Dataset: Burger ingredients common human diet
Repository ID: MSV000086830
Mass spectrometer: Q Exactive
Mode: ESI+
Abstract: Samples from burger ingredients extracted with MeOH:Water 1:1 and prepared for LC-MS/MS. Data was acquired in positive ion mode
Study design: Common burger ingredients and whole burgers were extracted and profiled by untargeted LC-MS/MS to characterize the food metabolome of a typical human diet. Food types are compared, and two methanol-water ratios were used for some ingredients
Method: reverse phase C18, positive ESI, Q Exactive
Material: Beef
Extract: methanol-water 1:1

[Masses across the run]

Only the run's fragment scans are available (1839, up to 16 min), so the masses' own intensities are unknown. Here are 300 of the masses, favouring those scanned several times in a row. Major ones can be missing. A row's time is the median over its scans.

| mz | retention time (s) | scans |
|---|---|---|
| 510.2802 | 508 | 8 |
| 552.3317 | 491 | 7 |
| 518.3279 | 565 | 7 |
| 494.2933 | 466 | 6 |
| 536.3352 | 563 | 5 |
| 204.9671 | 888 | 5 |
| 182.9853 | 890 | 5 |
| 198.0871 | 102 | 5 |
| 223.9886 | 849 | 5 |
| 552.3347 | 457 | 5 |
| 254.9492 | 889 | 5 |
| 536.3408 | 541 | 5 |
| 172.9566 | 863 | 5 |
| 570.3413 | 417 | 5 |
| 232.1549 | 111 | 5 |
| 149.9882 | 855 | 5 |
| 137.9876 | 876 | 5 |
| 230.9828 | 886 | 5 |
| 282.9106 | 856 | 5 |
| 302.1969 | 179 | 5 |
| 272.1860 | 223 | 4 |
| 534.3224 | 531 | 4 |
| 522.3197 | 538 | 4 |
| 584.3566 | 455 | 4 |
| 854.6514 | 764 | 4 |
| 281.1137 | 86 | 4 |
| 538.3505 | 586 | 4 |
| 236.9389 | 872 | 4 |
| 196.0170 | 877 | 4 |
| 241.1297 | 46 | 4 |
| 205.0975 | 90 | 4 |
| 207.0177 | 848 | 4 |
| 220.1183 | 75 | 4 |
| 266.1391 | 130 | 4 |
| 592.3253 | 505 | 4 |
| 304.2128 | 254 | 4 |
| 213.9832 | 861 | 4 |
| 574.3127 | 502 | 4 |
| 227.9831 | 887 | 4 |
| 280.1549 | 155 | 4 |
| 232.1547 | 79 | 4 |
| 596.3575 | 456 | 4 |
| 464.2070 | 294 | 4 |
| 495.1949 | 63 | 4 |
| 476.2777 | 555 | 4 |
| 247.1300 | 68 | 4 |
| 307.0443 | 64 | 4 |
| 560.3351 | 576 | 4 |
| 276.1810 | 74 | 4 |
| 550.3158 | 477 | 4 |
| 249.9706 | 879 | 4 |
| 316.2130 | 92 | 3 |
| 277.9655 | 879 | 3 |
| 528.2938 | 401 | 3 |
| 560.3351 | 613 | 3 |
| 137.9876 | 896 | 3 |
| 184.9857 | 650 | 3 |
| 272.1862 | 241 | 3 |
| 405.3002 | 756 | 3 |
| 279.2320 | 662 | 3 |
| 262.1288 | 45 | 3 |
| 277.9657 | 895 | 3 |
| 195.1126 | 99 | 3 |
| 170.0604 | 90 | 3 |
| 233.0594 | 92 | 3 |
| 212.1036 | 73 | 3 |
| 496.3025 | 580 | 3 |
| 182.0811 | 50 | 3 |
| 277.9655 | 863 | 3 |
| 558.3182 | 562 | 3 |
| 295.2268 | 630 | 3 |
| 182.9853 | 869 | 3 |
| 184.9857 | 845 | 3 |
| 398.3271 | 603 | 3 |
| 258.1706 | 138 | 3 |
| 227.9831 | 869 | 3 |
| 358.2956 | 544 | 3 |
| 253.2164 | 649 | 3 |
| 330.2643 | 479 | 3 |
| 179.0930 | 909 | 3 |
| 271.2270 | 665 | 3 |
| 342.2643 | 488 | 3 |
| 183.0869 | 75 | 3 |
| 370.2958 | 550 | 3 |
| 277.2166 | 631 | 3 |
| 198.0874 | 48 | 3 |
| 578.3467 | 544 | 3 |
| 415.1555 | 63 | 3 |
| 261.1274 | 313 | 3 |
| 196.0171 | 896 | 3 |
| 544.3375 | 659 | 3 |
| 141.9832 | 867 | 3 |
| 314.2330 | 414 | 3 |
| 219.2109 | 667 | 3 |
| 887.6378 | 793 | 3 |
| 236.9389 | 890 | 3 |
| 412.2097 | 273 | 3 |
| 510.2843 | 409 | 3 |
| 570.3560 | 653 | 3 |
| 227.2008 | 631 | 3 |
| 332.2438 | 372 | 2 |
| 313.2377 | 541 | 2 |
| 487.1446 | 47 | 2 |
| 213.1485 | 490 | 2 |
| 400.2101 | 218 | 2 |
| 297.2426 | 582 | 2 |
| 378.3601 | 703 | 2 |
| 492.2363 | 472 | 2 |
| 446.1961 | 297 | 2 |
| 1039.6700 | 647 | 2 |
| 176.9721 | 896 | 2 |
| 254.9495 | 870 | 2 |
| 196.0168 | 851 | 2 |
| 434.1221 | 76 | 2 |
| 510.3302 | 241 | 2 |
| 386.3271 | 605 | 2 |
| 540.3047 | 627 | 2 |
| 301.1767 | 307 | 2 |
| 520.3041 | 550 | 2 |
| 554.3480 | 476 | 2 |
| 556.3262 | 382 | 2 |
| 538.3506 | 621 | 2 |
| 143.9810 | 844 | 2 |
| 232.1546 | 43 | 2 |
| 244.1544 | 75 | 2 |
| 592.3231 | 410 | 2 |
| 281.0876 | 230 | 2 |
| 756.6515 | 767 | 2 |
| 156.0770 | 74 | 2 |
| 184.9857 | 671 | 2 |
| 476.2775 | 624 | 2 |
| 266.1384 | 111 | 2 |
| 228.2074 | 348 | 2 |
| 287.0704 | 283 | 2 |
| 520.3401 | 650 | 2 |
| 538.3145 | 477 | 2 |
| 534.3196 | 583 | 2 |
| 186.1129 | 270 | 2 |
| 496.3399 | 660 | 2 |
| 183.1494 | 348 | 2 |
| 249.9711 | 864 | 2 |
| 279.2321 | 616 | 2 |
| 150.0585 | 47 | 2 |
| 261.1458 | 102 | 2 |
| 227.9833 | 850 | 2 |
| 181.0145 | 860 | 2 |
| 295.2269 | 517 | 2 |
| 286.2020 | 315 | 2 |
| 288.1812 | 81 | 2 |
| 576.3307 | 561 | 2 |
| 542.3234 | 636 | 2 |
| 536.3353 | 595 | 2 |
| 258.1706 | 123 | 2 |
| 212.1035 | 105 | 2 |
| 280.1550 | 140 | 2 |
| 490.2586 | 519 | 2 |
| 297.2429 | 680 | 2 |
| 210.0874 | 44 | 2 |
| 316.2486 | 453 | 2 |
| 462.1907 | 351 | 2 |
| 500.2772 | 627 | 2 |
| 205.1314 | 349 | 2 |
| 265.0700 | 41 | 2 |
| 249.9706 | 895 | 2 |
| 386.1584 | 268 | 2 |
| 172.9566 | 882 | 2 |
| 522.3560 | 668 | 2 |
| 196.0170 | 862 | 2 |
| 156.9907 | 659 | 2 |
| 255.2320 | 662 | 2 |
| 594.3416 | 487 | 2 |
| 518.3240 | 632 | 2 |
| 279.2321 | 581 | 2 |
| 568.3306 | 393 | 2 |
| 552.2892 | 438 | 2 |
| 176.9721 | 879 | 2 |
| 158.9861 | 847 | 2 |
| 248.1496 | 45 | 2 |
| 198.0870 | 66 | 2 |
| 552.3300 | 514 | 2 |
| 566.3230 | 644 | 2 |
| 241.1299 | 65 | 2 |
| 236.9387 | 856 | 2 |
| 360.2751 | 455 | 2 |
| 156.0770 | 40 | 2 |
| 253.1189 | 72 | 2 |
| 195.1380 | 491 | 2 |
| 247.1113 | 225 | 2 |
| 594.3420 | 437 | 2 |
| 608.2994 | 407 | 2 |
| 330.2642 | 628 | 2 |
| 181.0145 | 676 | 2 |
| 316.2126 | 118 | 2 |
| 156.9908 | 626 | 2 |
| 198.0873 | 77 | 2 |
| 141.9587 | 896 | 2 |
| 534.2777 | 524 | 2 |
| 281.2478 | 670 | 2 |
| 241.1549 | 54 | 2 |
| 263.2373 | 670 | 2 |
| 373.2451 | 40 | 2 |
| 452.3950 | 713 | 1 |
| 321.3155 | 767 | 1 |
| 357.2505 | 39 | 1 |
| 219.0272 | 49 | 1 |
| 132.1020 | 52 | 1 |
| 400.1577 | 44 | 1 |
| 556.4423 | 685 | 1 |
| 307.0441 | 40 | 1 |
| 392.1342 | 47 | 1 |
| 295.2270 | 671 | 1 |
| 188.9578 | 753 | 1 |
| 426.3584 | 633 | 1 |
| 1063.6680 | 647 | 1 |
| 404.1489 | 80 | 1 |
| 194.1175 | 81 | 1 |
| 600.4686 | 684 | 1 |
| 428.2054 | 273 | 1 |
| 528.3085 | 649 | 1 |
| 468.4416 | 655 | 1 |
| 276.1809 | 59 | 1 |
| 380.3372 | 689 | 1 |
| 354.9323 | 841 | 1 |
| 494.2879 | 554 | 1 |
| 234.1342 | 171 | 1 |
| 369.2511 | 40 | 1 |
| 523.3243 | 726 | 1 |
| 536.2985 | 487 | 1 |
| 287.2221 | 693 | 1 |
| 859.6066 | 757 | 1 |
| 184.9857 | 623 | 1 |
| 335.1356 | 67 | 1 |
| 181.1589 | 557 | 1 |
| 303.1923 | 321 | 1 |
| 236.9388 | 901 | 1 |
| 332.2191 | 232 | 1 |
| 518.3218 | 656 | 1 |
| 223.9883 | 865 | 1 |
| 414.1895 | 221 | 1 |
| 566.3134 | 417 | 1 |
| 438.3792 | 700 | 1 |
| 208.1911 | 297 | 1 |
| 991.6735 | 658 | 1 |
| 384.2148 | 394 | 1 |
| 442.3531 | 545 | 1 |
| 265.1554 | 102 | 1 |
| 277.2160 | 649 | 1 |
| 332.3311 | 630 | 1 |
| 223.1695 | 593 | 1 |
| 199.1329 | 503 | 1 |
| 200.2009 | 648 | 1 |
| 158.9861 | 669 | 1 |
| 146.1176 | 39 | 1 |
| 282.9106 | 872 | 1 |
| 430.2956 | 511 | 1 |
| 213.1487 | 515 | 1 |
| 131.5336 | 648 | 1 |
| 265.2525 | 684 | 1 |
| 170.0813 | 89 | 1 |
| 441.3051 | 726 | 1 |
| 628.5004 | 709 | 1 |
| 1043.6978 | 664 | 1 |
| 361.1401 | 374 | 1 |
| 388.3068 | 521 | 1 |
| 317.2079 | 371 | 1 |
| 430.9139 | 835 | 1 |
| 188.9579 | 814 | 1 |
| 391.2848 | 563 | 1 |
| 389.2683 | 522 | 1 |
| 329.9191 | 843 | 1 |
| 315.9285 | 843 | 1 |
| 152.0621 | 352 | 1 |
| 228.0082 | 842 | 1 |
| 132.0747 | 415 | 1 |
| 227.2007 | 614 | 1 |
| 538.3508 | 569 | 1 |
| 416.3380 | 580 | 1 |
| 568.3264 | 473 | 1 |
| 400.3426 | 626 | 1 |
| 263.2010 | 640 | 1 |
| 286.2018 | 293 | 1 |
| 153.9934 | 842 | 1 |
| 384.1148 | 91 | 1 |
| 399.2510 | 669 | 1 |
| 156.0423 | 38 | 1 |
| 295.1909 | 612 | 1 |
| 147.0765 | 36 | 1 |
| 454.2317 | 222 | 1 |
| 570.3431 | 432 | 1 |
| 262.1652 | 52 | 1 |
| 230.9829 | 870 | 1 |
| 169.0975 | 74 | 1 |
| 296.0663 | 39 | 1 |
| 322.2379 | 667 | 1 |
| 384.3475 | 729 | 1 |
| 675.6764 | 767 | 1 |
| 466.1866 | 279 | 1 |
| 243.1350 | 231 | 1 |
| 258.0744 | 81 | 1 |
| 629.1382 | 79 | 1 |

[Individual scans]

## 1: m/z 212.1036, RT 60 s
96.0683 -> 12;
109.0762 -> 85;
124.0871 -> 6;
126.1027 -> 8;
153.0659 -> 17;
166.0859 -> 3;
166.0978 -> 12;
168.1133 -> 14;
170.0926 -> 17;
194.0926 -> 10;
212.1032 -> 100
Likely N-Acetyl-3-methylhistidine, CC(=O)NC(Cc1cncn1C)C(=O)O or a close isomer (C9H13N3O3, [M+H]+). Likely class: Carboxylic acids and derivatives.
Ranked candidates for C9H13N3O3 [M+H]+: 49% N-Acetyl-3-methylhistidine, CC(=O)NC(Cc1cncn1C)C(=O)O; 7% N-Acetyl-1-methyl-histidine, CC(=O)NC(Cc1cn(C)cn1)C(=O)O; 44% something else
Assigned peaks: m/z 212.1032 C9H14N3O3+ (precursor); m/z 194.0926 C9H12N3O2+ (H2O lost); m/z 170.0926 C7H12N3O2+ (C2H2O lost); m/z 168.1133 C8H14N3O+ (CO2 lost); m/z 166.0978 C8H12N3O+ (CH2O2 lost); m/z 153.0659 C7H9N2O2+ (C2H5NO lost); m/z 126.1027 C6H12N3+ (C3H2O3 lost); m/z 124.0871 C6H10N3+ (C3H4O3 lost); m/z 109.0762 C6H9N2+

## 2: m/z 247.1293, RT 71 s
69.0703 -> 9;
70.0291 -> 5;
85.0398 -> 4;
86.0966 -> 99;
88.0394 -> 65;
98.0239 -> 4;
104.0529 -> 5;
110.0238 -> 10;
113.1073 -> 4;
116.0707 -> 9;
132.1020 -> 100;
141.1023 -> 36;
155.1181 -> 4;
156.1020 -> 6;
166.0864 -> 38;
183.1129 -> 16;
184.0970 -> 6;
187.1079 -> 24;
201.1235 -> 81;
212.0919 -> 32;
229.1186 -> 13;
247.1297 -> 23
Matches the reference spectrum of aspartylleucine. Formula C10H18N2O5, ion [M+H]+, structure CC(C)CC(NC(=O)C(N)CC(=O)O)C(=O)O. Isomers are not excluded. Belongs to Organic acids and derivatives / Carboxylic acids and derivatives.
Assigned peaks: m/z 247.1297 C10H19N2O5+ (precursor); m/z 229.1186 C10H17N2O4+ (H2O lost); m/z 212.0919 C10H14NO4+ (H2O + NH3 lost); m/z 201.1235 C9H17N2O3+ (CH2O2 lost); m/z 187.1079 C8H15N2O3+ (C2H4O2 lost); m/z 184.0970 C9H14NO3+ (CH5NO2 lost); m/z 183.1129 C9H15N2O2+ (CH2O2 + H2O lost); m/z 166.0864 C9H12NO2+; m/z 156.1020 C8H14NO2+ (C2H5NO3 lost); m/z 155.1181 C8H15N2O+ (C2H4O4 lost); m/z 141.1023 C7H13N2O+; m/z 132.1020 C6H14NO2+; m/z 116.0707 C5H10NO2+; m/z 113.1073 C6H13N2+; m/z 110.0238 C5H4NO2+; m/z 98.0239 C4H4NO2+; m/z 88.0394 C3H6NO2+; m/z 86.0966 C5H12N+; m/z 85.0398 C3H5N2O+; m/z 70.0291 C3H4NO+; m/z 69.0703 C5H9+

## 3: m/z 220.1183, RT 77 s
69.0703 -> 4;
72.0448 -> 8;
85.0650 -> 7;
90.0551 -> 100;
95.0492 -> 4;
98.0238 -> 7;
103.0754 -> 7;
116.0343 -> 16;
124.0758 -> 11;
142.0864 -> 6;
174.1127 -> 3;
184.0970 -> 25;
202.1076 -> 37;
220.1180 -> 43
[M+H]+ of pantothenic acid (C9H17NO5); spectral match. CC(C)(CO)C(O)C(=O)NCCC(=O)O. Compound class: Organic oxygen compounds > Organooxygen compounds.
Assigned peaks: m/z 220.1180 C9H18NO5+ (precursor); m/z 202.1076 C9H16NO4+ (H2O lost); m/z 184.0970 C9H14NO3+ (2 H2O lost); m/z 174.1127 C8H16NO3+ (CH2O2 lost); m/z 142.0864 C7H12NO2+ (C2H6O3 lost); m/z 124.0758 C7H10NO+; m/z 116.0343 C4H6NO3+ (piece *C(=O)NCCC(=O)O); m/z 103.0754 C5H11O2+ (piece *C(O)C(C)(C)CO); m/z 98.0238 C4H4NO2+; m/z 95.0492 C6H7O+; m/z 90.0551 C3H8NO2+; m/z 85.0650 C5H9O+; m/z 72.0448 C3H6NO+; m/z 69.0703 C5H9+

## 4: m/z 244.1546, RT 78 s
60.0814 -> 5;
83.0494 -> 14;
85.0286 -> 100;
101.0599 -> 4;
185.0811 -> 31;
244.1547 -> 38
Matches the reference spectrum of CAR 5:1: C12H22NO4, ion [M]+. The chain is known only by its carbons and double bonds.
Assigned peaks: m/z 244.1547 C12H22NO4+ (precursor); m/z 185.0811 C9H13O4+ (C3H9N lost); m/z 101.0599 C5H9O2+; m/z 85.0286 C4H5O2+; m/z 83.0494 C5H7O+; m/z 60.0814 C3H10N+

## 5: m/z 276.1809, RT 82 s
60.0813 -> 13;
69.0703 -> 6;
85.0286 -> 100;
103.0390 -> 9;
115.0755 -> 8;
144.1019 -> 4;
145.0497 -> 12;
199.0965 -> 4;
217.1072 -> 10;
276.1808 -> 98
Level 3: CAR 6:0;O | C13H25NO5 | [M+H]+. The places of the oxygens and of any double bond are not determined.
Assigned peaks: m/z 276.1808 C13H26NO5+ (precursor); m/z 217.1072 C10H17O5+ (C3H9N lost); m/z 145.0497 C6H9O4+; m/z 115.0755 C6H11O2+; m/z 103.0390 C4H7O3+; m/z 85.0286 C4H5O2+; m/z 69.0703 C5H9+; m/z 60.0813 C3H10N+

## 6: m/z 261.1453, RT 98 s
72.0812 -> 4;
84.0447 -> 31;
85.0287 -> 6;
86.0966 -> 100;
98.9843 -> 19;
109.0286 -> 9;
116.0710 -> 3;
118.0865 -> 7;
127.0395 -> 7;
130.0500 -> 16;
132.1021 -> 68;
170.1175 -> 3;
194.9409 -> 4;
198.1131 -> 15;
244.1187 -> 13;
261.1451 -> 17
Putatively gamma-Glutamylleucine (C11H20N2O5, [M+H]+): CC(C)CC(NC(=O)CCC(N)C(=O)O)C(=O)O No standard was run, so an isomer is possible.
Assigned peaks: m/z 261.1451 C11H21N2O5+ (precursor); m/z 244.1187 C11H18NO5+ (NH3 lost); m/z 198.1131 C10H16NO3+ (CH5NO2 lost); m/z 170.1175 C9H16NO2+ (C2H5NO3 lost); m/z 132.1021 C6H14NO2+; m/z 130.0500 C5H8NO3+; m/z 86.0966 C5H12N+; m/z 84.0447 C4H6NO+

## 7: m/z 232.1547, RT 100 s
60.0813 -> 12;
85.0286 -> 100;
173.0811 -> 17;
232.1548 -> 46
Lipid CAR 4:0 (C11H22NO4, [M]+), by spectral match. Branching and the place of the chain on the backbone are not determined. Compound class: acylcarnitine.
Assigned peaks: m/z 232.1548 C11H22NO4+ (precursor); m/z 173.0811 C8H13O4+ (C3H9N lost); m/z 85.0286 C4H5O2+; m/z 60.0813 C3H10N+

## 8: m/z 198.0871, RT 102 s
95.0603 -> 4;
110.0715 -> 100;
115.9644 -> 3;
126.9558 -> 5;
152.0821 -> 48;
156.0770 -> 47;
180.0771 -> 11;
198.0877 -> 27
N-Acetylhistidine, C8H11N3O3, [M+H]+, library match (level 2). SMILES CC(=O)NC(Cc1cnc[nH]1)C(=O)O A positional isomer or stereoisomer could give the same spectrum.
Assigned peaks: m/z 198.0877 C8H12N3O3+ (precursor); m/z 180.0771 C8H10N3O2+ (H2O lost); m/z 156.0770 C6H10N3O2+ (C2H2O lost); m/z 152.0821 C7H10N3O+ (CH2O2 lost); m/z 110.0715 C5H8N3+ histidine immonium; m/z 95.0603 C5H7N2+

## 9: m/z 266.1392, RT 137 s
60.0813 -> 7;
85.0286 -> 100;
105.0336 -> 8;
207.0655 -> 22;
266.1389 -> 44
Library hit: Benzoyl-carnitine; C14H20NO4; [M]+; C[N+](C)(C)CC(CC(=O)O)OC(=O)c1ccccc1. No standard was run, so an isomer is possible. Class: Benzenoids > Benzene and substituted derivatives.
Assigned peaks: m/z 266.1389 C14H20NO4+ (precursor); m/z 207.0655 C11H11O4+ (piece *CC(CC(=O)O)OC(=O)c1ccccc1); m/z 105.0336 C7H5O+ benzoyl; m/z 85.0286 C4H5O2+ acylcarnitine marker; m/z 60.0813 C3H10N+ protonated trimethylamine

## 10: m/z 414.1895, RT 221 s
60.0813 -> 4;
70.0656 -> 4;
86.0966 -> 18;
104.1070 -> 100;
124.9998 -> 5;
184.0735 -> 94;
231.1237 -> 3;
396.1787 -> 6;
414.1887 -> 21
A weak lead: LPC 8:1;O2, C16H32NO9P, [M+H]+.
Assigned peaks: m/z 414.1887 C16H33NO9P+ (precursor); m/z 396.1787 C16H31NO8P+ (H2O lost); m/z 184.0735 C5H15NO4P+; m/z 124.9998 C2H6O4P+; m/z 104.1070 C5H14NO+; m/z 86.0966 C5H12N+; m/z 60.0813 C3H10N+

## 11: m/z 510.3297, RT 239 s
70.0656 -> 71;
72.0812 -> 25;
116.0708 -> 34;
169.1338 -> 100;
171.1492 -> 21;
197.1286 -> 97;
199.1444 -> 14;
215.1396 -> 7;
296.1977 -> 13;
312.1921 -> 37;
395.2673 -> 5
Likely CC(C)C(N)C(=O)NC(C(=O)N1CCCC1C(=O)NC(C(=O)N1CCCC1C(=O)O)C(C)C)C(C)C or a close isomer (C25H43N5O6, [M+H]+). Likely class: Polypeptides.
Assigned peaks: m/z 312.1921 C15H26N3O4+; m/z 296.1977 C15H26N3O3+; m/z 215.1396 C10H19N2O3+; m/z 199.1444 C10H19N2O2+; m/z 197.1286 C10H17N2O2+; m/z 171.1492 C9H19N2O+; m/z 169.1338 C9H17N2O+; m/z 116.0708 C5H10NO2+; m/z 72.0812 C4H10N+; m/z 70.0656 C4H8N+

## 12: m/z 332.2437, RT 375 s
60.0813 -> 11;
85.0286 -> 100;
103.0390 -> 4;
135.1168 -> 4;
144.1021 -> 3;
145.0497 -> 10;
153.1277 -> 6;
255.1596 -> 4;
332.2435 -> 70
acylcarnitine; CAR 10:0;O; C17H33NO5; [M+H]+.
Assigned peaks: m/z 332.2435 C17H34NO5+ (precursor); m/z 153.1277 C10H17O+; m/z 145.0497 C6H9O4+; m/z 135.1168 C10H15+; m/z 103.0390 C4H7O3+; m/z 85.0286 C4H5O2+; m/z 60.0813 C3H10N+

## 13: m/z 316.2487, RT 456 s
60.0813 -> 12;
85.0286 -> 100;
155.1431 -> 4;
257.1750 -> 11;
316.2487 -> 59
C17H33NO4, seen as [M+H]+: CAR 10:0. Branching and the place of the chain on the backbone are not determined. (acylcarnitine).
Assigned peaks: m/z 316.2487 C17H34NO4+ (precursor); m/z 257.1750 C14H25O4+ (C3H9N lost); m/z 155.1431 C10H19O+; m/z 85.0286 C4H5O2+; m/z 60.0813 C3H10N+

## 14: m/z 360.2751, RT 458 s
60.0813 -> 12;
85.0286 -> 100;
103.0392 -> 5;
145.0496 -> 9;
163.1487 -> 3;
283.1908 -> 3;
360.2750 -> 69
Fragments are those of a acylcarnitine. Mass fits CAR 12:0;O, C19H37NO5, as [M+H]+. The places of the oxygens and of any double bond are not determined.
Assigned peaks: m/z 360.2750 C19H38NO5+ (precursor); m/z 145.0496 C6H9O4+; m/z 103.0392 C4H7O3+; m/z 85.0286 C4H5O2+; m/z 60.0813 C3H10N+

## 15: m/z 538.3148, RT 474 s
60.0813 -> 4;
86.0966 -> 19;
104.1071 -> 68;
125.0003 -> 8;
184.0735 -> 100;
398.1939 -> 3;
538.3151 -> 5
A weak lead: PC 17:1;O, C25H48NO9P, [M+H]+.
Assigned peaks: m/z 538.3151 C25H49NO9P+ (precursor); m/z 184.0735 C5H15NO4P+; m/z 125.0003 C2H6O4P+; m/z 104.1071 C5H14NO+; m/z 86.0966 C5H12N+

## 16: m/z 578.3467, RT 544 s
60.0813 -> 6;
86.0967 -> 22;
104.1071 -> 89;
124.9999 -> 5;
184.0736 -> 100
Probably PC 20:2;O, C28H52NO9P, as [M+H]+.
Assigned peaks: m/z 184.0736 C5H15NO4P+; m/z 124.9999 C2H6O4P+; m/z 104.1071 C5H14NO+; m/z 86.0967 C5H12N+; m/z 60.0813 C3H10N+

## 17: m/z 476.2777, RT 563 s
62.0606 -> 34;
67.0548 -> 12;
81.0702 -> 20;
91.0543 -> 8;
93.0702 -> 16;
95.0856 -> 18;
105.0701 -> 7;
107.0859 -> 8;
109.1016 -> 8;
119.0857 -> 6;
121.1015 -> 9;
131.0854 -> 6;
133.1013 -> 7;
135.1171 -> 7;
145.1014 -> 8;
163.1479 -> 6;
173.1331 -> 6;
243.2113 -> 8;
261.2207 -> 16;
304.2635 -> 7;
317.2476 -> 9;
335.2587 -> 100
Level 3: LPE 18:3 | C23H42NO7P | [M+H]+. Double-bond position and branching are not determined.
Assigned peaks: m/z 335.2587 C21H35O3+; m/z 317.2476 C21H33O2+; m/z 304.2635 C20H34NO+; m/z 261.2207 C18H29O+; m/z 243.2113 C18H27+; m/z 173.1331 C13H17+; m/z 163.1479 C12H19+; m/z 145.1014 C11H13+; m/z 135.1171 C10H15+; m/z 133.1013 C10H13+; m/z 131.0854 C10H11+; m/z 121.1015 C9H13+; m/z 119.0857 C9H11+; m/z 109.1016 C8H13+; m/z 107.0859 C8H11+; m/z 105.0701 C8H9+; m/z 95.0856 C7H11+; m/z 93.0702 C7H9+; m/z 91.0543 C7H7+; m/z 81.0702 C6H9+; m/z 67.0548 C5H7+; m/z 62.0606 C2H8NO+

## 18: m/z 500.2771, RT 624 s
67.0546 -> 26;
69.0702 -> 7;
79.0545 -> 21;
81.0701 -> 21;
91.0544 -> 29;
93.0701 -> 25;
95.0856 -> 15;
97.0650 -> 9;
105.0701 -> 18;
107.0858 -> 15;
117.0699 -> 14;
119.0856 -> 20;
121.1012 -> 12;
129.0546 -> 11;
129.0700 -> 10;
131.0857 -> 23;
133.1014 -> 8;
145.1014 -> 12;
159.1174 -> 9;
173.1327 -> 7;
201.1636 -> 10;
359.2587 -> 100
Lipid: LPE 20:5 (C25H42NO7P, [M+H]+). The chain is known only by its carbons and double bonds.
Assigned peaks: m/z 359.2587 C23H35O3+; m/z 201.1636 C15H21+; m/z 173.1327 C13H17+; m/z 159.1174 C12H15+; m/z 145.1014 C11H13+; m/z 133.1014 C10H13+; m/z 131.0857 C10H11+; m/z 129.0700 C10H9+; m/z 129.0546 C6H9O3+; m/z 121.1012 C9H13+; m/z 119.0856 C9H11+; m/z 117.0699 C9H9+; m/z 107.0858 C8H11+; m/z 105.0701 C8H9+; m/z 97.0650 C6H9O+; m/z 95.0856 C7H11+; m/z 93.0701 C7H9+; m/z 91.0544 C7H7+; m/z 81.0701 C6H9+; m/z 79.0545 C6H7+; m/z 69.0702 C5H9+; m/z 67.0546 C5H7+

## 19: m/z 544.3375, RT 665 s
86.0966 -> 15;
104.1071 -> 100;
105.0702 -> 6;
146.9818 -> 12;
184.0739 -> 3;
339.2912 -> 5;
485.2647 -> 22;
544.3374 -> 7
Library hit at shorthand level: LPC 18:1 | C26H52NO7P | [M+Na]+. The chain is known only by its carbons and double bonds.
Assigned peaks: m/z 544.3374 C26H52NNaO7P+ (precursor); m/z 485.2647 C23H43NaO7P+ (C3H9N lost); m/z 339.2912 C21H39O3+; m/z 146.9818 C2H5NaO4P+; m/z 104.1071 C5H14NO+; m/z 86.0966 C5H12N+

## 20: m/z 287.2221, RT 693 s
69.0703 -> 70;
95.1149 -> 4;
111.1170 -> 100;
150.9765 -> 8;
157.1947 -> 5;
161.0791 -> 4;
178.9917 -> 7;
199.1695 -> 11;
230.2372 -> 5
2,2,4-Trimethyl-1,3-pentadienol diisobutyrate, CC(C)C(=O)OCC(C)(C)C(OC(=O)C(C)C)C(C)C; C16H30O4, [M+H]+. No standard was run. Likely class: Carboxylic acids and derivatives.
Ranked candidates for C16H30O4 [M+H]+: 90% 2,2,4-Trimethyl-1,3-pentadienol diisobutyrate, CC(C)C(=O)OCC(C)(C)C(OC(=O)C(C)C)C(C)C; 10% something else
Assigned peaks: m/z 199.1695 C12H23O2+ (C4H8O2 lost); m/z 157.1947 C11H25+; m/z 111.1170 C8H15+; m/z 69.0703 C5H9+

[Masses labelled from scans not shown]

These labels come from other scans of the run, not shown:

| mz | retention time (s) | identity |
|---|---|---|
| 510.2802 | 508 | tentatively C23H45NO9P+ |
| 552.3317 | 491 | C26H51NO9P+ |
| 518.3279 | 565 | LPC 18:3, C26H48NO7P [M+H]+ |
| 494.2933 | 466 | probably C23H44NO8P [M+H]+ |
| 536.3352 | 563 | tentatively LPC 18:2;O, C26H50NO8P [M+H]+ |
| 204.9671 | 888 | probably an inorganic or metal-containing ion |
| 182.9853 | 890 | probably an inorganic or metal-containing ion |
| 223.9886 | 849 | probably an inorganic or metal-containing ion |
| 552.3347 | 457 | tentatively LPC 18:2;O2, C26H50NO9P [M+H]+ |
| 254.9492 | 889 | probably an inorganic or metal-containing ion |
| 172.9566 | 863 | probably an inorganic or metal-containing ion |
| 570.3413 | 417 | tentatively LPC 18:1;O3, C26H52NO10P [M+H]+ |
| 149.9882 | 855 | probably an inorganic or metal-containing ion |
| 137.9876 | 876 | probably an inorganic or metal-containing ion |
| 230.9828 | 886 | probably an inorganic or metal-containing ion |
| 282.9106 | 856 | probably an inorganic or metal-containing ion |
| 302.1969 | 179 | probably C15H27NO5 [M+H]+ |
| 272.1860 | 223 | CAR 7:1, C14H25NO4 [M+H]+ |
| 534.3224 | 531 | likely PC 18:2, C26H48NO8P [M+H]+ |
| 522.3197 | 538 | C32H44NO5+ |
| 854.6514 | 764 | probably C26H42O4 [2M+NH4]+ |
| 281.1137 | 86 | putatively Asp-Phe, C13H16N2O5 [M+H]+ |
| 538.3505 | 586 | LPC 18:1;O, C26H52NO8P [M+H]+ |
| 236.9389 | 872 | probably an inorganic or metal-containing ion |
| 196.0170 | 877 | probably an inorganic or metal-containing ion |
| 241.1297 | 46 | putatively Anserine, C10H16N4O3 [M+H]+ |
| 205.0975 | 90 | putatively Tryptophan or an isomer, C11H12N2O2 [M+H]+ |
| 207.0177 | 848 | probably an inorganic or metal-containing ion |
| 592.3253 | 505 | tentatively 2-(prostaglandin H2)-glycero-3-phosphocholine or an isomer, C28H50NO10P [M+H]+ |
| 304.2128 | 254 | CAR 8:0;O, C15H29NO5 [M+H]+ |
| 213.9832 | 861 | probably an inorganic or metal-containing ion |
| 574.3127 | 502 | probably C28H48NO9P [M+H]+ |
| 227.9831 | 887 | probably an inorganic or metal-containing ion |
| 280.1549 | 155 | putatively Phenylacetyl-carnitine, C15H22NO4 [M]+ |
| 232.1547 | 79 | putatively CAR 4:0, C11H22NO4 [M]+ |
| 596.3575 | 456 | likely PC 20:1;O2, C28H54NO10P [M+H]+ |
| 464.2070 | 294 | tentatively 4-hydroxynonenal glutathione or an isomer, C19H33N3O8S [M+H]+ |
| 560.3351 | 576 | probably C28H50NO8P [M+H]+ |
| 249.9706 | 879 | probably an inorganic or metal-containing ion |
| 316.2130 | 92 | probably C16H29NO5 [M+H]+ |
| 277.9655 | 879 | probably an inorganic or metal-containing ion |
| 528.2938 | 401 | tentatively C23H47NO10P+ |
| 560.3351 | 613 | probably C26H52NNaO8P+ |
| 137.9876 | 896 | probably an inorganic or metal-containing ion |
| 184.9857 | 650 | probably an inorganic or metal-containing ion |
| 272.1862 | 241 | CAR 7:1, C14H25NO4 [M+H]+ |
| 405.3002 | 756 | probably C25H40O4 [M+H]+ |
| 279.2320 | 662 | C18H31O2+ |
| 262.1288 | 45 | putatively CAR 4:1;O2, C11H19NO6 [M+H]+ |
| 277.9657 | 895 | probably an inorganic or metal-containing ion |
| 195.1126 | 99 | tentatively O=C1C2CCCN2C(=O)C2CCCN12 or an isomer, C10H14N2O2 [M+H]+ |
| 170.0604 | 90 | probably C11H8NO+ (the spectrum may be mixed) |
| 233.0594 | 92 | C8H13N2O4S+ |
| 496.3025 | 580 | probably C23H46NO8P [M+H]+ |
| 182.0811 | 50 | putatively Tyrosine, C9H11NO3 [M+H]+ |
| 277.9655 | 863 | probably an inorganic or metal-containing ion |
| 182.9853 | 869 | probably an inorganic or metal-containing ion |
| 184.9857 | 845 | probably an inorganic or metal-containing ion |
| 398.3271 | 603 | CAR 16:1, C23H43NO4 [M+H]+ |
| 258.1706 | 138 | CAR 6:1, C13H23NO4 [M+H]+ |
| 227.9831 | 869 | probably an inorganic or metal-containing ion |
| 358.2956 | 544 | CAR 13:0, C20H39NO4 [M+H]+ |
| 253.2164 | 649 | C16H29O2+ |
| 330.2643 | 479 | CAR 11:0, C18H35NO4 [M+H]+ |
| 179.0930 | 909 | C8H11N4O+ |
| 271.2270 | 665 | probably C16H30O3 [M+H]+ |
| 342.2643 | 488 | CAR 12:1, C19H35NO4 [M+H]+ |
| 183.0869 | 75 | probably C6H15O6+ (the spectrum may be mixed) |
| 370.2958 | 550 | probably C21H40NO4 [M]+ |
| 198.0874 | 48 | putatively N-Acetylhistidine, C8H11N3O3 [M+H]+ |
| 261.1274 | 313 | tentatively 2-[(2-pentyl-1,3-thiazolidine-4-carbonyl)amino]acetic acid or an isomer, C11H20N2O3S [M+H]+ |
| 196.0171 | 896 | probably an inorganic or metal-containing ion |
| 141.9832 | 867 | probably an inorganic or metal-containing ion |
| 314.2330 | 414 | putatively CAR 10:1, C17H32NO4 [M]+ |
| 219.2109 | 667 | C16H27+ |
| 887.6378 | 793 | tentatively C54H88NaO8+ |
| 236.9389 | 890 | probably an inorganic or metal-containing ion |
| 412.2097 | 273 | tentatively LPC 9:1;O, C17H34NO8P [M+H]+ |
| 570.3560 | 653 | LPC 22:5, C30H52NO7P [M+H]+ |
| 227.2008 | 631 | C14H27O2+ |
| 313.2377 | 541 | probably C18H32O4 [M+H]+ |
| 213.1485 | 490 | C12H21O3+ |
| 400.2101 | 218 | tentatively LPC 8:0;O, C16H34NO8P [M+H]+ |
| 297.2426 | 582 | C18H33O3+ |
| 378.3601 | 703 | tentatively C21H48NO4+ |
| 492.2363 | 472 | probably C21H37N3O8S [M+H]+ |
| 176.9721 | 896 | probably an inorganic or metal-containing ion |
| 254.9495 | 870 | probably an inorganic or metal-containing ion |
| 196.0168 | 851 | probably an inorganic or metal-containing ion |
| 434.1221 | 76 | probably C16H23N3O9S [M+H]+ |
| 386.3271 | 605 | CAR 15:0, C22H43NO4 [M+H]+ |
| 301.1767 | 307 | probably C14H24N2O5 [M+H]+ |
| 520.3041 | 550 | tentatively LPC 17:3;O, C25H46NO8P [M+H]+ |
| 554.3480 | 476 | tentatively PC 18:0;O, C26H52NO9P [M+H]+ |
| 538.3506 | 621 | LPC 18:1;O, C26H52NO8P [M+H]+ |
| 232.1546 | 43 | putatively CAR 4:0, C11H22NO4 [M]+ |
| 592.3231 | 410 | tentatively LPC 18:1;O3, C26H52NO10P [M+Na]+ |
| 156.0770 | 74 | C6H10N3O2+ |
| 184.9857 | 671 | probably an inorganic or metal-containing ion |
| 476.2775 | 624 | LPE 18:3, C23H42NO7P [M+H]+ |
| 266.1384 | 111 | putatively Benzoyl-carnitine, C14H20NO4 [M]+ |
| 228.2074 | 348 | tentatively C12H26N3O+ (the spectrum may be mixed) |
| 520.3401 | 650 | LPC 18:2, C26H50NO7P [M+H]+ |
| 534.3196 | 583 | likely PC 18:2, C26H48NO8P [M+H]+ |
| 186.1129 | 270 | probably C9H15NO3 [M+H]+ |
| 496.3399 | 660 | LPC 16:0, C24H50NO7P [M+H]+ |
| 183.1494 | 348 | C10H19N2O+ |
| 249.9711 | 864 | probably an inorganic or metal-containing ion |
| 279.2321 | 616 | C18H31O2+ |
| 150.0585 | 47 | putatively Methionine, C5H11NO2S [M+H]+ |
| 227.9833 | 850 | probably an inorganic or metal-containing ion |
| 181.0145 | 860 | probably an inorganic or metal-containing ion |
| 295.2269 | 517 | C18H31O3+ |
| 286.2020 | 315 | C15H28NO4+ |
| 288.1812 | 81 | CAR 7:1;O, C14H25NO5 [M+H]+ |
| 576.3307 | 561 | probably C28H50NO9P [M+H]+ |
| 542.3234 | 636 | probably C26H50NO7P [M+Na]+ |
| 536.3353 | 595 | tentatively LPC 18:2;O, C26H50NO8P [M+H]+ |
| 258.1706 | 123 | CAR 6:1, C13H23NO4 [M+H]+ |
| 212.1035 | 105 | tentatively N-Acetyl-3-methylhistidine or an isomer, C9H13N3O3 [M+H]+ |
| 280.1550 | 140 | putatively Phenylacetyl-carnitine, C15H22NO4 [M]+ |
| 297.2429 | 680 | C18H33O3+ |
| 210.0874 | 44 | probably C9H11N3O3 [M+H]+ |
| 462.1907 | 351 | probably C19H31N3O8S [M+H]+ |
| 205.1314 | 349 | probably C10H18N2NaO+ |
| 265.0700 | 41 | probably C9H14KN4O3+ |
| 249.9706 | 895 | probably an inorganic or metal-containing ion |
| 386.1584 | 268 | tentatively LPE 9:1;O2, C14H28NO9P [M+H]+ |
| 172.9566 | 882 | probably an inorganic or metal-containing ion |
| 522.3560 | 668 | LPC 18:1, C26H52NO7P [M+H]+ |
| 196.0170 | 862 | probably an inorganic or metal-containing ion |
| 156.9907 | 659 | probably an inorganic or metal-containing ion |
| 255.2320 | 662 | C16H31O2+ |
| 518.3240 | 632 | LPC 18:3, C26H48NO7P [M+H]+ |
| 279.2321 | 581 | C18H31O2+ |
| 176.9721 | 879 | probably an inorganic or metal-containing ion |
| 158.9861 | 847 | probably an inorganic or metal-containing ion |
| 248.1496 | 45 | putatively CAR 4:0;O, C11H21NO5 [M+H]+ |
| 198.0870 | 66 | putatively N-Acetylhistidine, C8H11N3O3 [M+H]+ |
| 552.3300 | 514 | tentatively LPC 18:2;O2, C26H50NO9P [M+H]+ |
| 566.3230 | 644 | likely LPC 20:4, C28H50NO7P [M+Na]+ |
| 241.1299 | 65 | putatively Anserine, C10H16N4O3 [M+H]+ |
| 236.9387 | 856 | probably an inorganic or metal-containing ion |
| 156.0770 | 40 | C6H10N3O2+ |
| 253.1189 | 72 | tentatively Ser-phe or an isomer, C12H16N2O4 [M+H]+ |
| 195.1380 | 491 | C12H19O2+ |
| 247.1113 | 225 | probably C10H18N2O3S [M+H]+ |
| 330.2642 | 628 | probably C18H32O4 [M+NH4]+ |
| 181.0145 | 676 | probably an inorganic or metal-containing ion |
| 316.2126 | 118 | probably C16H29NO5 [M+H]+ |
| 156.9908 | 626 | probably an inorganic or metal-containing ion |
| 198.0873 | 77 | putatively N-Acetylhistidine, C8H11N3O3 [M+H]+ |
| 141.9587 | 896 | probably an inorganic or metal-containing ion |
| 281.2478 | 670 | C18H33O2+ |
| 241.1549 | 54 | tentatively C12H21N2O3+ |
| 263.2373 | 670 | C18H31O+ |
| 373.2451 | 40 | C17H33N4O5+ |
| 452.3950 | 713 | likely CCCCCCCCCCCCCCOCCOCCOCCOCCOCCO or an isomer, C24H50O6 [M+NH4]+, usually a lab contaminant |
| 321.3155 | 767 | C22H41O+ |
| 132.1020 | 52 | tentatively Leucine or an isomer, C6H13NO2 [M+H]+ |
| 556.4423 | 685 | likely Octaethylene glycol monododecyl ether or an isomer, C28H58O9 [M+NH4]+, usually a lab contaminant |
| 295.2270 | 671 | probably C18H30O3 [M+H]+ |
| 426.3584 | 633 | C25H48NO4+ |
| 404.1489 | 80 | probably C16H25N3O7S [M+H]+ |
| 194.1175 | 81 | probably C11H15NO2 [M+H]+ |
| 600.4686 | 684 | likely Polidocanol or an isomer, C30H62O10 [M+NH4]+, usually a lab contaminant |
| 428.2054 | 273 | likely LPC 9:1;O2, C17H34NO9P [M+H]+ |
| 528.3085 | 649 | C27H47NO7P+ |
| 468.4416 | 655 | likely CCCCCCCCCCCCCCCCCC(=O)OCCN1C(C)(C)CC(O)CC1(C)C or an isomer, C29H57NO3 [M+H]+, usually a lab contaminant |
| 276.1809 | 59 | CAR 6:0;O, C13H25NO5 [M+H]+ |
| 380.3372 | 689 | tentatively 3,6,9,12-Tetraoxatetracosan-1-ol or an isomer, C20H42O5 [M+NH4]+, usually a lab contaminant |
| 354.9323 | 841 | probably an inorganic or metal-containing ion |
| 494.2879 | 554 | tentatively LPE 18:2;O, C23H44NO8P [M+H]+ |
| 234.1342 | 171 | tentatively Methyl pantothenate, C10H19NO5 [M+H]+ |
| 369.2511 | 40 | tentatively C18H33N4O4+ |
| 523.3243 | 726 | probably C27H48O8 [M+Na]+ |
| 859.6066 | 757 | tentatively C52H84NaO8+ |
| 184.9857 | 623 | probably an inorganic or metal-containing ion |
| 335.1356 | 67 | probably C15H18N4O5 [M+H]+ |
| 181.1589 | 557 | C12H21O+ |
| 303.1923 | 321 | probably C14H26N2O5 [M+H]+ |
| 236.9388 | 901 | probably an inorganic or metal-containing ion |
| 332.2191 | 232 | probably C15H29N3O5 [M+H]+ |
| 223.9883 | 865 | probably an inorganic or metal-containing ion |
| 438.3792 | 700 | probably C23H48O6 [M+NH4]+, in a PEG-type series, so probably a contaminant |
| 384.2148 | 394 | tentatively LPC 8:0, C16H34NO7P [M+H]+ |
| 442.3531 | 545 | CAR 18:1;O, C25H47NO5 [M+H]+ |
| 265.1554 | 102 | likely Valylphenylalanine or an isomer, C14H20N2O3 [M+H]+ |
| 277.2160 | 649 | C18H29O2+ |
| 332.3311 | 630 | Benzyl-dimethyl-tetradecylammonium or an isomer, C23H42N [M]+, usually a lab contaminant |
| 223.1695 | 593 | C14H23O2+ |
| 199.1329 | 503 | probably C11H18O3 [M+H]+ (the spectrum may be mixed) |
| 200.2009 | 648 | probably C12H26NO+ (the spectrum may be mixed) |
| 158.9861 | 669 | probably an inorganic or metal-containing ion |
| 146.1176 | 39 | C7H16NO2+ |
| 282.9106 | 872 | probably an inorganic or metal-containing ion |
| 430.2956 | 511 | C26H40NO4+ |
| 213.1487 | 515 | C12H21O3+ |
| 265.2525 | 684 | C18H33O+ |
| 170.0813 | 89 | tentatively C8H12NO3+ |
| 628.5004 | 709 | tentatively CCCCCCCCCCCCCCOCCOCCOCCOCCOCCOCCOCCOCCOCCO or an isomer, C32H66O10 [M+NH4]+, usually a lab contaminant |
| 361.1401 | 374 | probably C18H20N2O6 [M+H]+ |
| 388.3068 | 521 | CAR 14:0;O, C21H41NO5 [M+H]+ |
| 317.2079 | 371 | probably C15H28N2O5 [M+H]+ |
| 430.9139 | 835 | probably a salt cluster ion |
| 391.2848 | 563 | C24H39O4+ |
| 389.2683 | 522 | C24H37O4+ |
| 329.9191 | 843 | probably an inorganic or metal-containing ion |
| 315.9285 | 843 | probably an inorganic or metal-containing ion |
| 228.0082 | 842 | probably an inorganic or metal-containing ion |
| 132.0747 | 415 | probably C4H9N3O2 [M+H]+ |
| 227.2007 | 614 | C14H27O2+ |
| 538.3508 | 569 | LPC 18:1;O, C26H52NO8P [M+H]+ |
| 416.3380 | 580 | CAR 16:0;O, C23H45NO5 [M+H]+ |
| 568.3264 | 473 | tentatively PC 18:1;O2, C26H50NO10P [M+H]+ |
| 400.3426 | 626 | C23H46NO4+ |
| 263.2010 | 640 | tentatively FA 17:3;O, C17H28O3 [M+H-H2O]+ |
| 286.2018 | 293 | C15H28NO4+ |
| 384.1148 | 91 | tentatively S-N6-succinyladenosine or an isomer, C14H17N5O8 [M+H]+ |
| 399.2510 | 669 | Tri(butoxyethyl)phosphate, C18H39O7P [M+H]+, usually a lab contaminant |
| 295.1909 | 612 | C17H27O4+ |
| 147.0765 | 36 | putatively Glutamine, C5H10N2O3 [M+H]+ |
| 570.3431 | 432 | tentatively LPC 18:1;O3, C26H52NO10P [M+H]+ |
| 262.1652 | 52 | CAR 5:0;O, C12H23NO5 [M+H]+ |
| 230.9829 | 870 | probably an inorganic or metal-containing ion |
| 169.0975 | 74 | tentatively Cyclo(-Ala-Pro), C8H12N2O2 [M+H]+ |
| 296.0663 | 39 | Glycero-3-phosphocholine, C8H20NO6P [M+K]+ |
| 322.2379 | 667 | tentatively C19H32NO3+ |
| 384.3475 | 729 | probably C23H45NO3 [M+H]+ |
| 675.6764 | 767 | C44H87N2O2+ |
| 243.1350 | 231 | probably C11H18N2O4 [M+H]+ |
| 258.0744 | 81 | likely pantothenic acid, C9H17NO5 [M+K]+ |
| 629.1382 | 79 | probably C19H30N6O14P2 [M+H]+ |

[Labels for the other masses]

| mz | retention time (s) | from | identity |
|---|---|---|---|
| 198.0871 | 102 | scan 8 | putatively N-Acetylhistidine, C8H11N3O3 [M+H]+ |
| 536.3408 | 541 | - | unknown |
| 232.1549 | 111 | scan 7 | putatively CAR 4:0, C11H22NO4 [M]+ |
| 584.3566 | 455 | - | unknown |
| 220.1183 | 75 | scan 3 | putatively pantothenic acid, C9H17NO5 [M+H]+ |
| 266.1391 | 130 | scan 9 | putatively Benzoyl-carnitine, C14H20NO4 [M]+ |
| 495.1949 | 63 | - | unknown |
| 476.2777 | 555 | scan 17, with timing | LPE 18:3, C23H42NO7P [M+H]+, though it may just be [M+H-H2O]+ of the molecule that gives 494.2879 (tentatively LPE 18:2;O) |
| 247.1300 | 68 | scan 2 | putatively aspartylleucine or an isomer, C10H18N2O5 [M+H]+ |
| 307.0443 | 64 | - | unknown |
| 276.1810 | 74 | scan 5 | CAR 6:0;O, C13H25NO5 [M+H]+ |
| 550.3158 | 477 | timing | probably [M+H-H2O]+ of the molecule that gives 568.3264 (tentatively PC 18:1;O2) |
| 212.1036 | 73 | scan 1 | likely N-Acetyl-3-methylhistidine or an isomer, C9H13N3O3 [M+H]+ |
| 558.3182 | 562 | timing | probably [M+Na]+ of the molecule that gives 536.3352 (tentatively LPC 18:2;O) |
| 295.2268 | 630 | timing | probably [M+H-H2O]+ of the molecule that gives 330.2642 (C18H32O4) |
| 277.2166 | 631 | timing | probably [M+H-2H2O]+ of the molecule that gives 330.2642 (C18H32O4) |
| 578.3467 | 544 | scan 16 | likely PC 20:2;O, C28H52NO9P [M+H]+ |
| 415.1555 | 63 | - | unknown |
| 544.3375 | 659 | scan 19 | putatively LPC 18:1, C26H52NO7P [M+Na]+ |
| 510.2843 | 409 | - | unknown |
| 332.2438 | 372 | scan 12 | CAR 10:0;O, C17H33NO5 [M+H]+ |
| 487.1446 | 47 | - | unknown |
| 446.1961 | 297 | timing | probably [M+H-H2O]+ of the molecule that gives 464.2070 (tentatively 4-hydroxynonenal glutathione or an isomer) |
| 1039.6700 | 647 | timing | probably [2M+H]+ of the molecule that gives 520.3401 (LPC 18:2) |
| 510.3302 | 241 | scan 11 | likely CC(C)C(N)C(=O)NC(C(=O)N1CCCC1C(=O)NC(C(=O)N1CCCC1C(=O)O)C(C)C)C(C)C or an isomer, C25H43N5O6 [M+H]+ |
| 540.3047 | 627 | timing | probably [M+Na]+ of the molecule that gives 518.3240 (LPC 18:3) |
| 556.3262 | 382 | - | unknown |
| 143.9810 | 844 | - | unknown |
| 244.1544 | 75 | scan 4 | putatively CAR 5:1, C12H22NO4 [M]+ |
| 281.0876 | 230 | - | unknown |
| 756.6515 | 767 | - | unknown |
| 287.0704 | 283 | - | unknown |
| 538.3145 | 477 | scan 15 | tentatively PC 17:1;O, C25H48NO9P [M+H]+ |
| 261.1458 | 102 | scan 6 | putatively gamma-Glutamylleucine or an isomer, C11H20N2O5 [M+H]+ |
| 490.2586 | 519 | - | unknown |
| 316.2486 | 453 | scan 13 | putatively CAR 10:0, C17H33NO4 [M+H]+ |
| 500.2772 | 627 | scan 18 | LPE 20:5, C25H42NO7P [M+H]+ |
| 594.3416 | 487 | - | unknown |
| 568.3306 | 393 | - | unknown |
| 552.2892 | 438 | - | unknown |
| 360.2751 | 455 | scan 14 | CAR 12:0;O, C19H37NO5 [M+H]+ |
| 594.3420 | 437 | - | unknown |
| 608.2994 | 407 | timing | probably [M+K]+ of the molecule that gives 592.3231 (tentatively LPC 18:1;O3) |
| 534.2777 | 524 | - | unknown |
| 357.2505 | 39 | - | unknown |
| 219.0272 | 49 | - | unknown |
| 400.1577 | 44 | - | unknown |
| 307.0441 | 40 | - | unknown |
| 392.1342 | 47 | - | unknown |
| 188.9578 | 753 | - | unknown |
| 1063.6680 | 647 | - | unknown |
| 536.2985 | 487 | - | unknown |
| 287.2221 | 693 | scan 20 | 2,2,4-Trimethyl-1,3-pentadienol diisobutyrate, C16H30O4 [M+H]+, usually a lab contaminant |
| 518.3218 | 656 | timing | probably [M+Na]+ of the molecule that gives 496.3399 (LPC 16:0) |
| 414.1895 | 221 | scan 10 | tentatively LPC 8:1;O2, C16H32NO9P [M+H]+ |
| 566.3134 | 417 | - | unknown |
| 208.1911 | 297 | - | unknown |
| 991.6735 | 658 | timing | probably [2M+H]+ of the molecule that gives 496.3399 (LPC 16:0) |
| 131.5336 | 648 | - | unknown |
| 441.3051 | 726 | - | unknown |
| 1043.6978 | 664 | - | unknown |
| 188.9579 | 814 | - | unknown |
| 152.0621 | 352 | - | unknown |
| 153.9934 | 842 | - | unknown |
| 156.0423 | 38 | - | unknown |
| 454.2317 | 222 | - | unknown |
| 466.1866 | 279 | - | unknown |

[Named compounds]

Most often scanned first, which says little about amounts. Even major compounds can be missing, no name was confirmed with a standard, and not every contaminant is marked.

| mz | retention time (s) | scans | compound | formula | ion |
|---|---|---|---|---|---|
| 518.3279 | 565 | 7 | LPC 18:3 | C26H48NO7P | [M+H]+ |
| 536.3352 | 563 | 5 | tentatively LPC 18:2;O | C26H50NO8P | [M+H]+ |
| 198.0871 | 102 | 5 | putatively N-Acetylhistidine | C8H11N3O3 | [M+H]+ |
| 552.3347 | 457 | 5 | tentatively LPC 18:2;O2 | C26H50NO9P | [M+H]+ |
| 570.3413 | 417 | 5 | tentatively LPC 18:1;O3 | C26H52NO10P | [M+H]+ |
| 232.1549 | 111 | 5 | putatively CAR 4:0 | C11H22NO4 | [M]+ |
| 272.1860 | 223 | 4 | CAR 7:1 | C14H25NO4 | [M+H]+ |
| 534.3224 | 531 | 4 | likely PC 18:2 | C26H48NO8P | [M+H]+ |
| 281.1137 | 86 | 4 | putatively Asp-Phe | C13H16N2O5 | [M+H]+ |
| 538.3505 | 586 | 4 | LPC 18:1;O | C26H52NO8P | [M+H]+ |
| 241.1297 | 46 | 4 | putatively Anserine | C10H16N4O3 | [M+H]+ |
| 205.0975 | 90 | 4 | putatively Tryptophan or an isomer | C11H12N2O2 | [M+H]+ |
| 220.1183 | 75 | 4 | putatively pantothenic acid | C9H17NO5 | [M+H]+ |
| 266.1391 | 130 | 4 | putatively Benzoyl-carnitine | C14H20NO4 | [M]+ |
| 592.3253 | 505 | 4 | tentatively 2-(prostaglandin H2)-glycero-3-phosphocholine or an isomer | C28H50NO10P | [M+H]+ |
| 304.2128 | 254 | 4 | CAR 8:0;O | C15H29NO5 | [M+H]+ |
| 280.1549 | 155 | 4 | putatively Phenylacetyl-carnitine | C15H22NO4 | [M]+ |
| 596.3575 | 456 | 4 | likely PC 20:1;O2 | C28H54NO10P | [M+H]+ |
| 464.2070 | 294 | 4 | tentatively 4-hydroxynonenal glutathione or an isomer | C19H33N3O8S | [M+H]+ |
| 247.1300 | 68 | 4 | putatively aspartylleucine or an isomer | C10H18N2O5 | [M+H]+ |
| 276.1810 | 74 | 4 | CAR 6:0;O | C13H25NO5 | [M+H]+ |
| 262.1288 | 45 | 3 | putatively CAR 4:1;O2 | C11H19NO6 | [M+H]+ |
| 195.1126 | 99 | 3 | tentatively O=C1C2CCCN2C(=O)C2CCCN12 or an isomer | C10H14N2O2 | [M+H]+ |
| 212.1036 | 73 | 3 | likely N-Acetyl-3-methylhistidine or an isomer | C9H13N3O3 | [M+H]+ |
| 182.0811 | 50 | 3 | putatively Tyrosine | C9H11NO3 | [M+H]+ |
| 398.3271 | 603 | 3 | CAR 16:1 | C23H43NO4 | [M+H]+ |
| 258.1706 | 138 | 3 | CAR 6:1 | C13H23NO4 | [M+H]+ |
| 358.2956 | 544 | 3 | CAR 13:0 | C20H39NO4 | [M+H]+ |
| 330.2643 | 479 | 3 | CAR 11:0 | C18H35NO4 | [M+H]+ |
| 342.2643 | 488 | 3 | CAR 12:1 | C19H35NO4 | [M+H]+ |
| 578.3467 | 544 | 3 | likely PC 20:2;O | C28H52NO9P | [M+H]+ |
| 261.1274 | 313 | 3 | tentatively 2-[(2-pentyl-1,3-thiazolidine-4-carbonyl)amino]acetic acid or an isomer | C11H20N2O3S | [M+H]+ |
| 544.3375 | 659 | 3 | putatively LPC 18:1 | C26H52NO7P | [M+Na]+ |
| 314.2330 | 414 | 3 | putatively CAR 10:1 | C17H32NO4 | [M]+ |
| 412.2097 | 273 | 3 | tentatively LPC 9:1;O | C17H34NO8P | [M+H]+ |
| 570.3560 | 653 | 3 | LPC 22:5 | C30H52NO7P | [M+H]+ |
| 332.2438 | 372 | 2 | CAR 10:0;O | C17H33NO5 | [M+H]+ |
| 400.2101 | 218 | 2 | tentatively LPC 8:0;O | C16H34NO8P | [M+H]+ |
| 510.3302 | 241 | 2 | likely CC(C)C(N)C(=O)NC(C(=O)N1CCCC1C(=O)NC(C(=O)N1CCCC1C(=O)O)C(C)C)C(C)C or an isomer | C25H43N5O6 | [M+H]+ |
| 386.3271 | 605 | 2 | CAR 15:0 | C22H43NO4 | [M+H]+ |
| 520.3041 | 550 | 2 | tentatively LPC 17:3;O | C25H46NO8P | [M+H]+ |
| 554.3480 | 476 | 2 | tentatively PC 18:0;O | C26H52NO9P | [M+H]+ |
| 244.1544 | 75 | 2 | putatively CAR 5:1 | C12H22NO4 | [M]+ |
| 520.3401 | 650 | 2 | LPC 18:2 | C26H50NO7P | [M+H]+ |
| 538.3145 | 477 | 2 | tentatively PC 17:1;O | C25H48NO9P | [M+H]+ |
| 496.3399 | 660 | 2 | LPC 16:0 | C24H50NO7P | [M+H]+ |
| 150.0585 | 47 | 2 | putatively Methionine | C5H11NO2S | [M+H]+ |
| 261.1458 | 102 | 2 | putatively gamma-Glutamylleucine or an isomer | C11H20N2O5 | [M+H]+ |
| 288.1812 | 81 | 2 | CAR 7:1;O | C14H25NO5 | [M+H]+ |
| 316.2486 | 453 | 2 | putatively CAR 10:0 | C17H33NO4 | [M+H]+ |
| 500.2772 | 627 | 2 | LPE 20:5 | C25H42NO7P | [M+H]+ |
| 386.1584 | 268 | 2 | tentatively LPE 9:1;O2 | C14H28NO9P | [M+H]+ |
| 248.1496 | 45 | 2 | putatively CAR 4:0;O | C11H21NO5 | [M+H]+ |
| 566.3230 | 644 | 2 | likely LPC 20:4 | C28H50NO7P | [M+Na]+ |
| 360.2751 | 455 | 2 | CAR 12:0;O | C19H37NO5 | [M+H]+ |
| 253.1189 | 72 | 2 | tentatively Ser-phe or an isomer | C12H16N2O4 | [M+H]+ |
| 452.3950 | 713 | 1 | likely CCCCCCCCCCCCCCOCCOCCOCCOCCOCCO or an isomer, usually a lab contaminant | C24H50O6 | [M+NH4]+ |
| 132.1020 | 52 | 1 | tentatively Leucine or an isomer | C6H13NO2 | [M+H]+ |
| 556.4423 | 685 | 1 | likely Octaethylene glycol monododecyl ether or an isomer, usually a lab contaminant | C28H58O9 | [M+NH4]+ |
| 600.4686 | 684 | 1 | likely Polidocanol or an isomer, usually a lab contaminant | C30H62O10 | [M+NH4]+ |
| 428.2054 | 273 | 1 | likely LPC 9:1;O2 | C17H34NO9P | [M+H]+ |
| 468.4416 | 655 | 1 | likely CCCCCCCCCCCCCCCCCC(=O)OCCN1C(C)(C)CC(O)CC1(C)C or an isomer, usually a lab contaminant | C29H57NO3 | [M+H]+ |
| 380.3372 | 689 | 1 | tentatively 3,6,9,12-Tetraoxatetracosan-1-ol or an isomer, usually a lab contaminant | C20H42O5 | [M+NH4]+ |
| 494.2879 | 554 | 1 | tentatively LPE 18:2;O | C23H44NO8P | [M+H]+ |
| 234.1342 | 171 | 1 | tentatively Methyl pantothenate | C10H19NO5 | [M+H]+ |
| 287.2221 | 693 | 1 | 2,2,4-Trimethyl-1,3-pentadienol diisobutyrate, usually a lab contaminant | C16H30O4 | [M+H]+ |
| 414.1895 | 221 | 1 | tentatively LPC 8:1;O2 | C16H32NO9P | [M+H]+ |
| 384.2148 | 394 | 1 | tentatively LPC 8:0 | C16H34NO7P | [M+H]+ |
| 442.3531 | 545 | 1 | CAR 18:1;O | C25H47NO5 | [M+H]+ |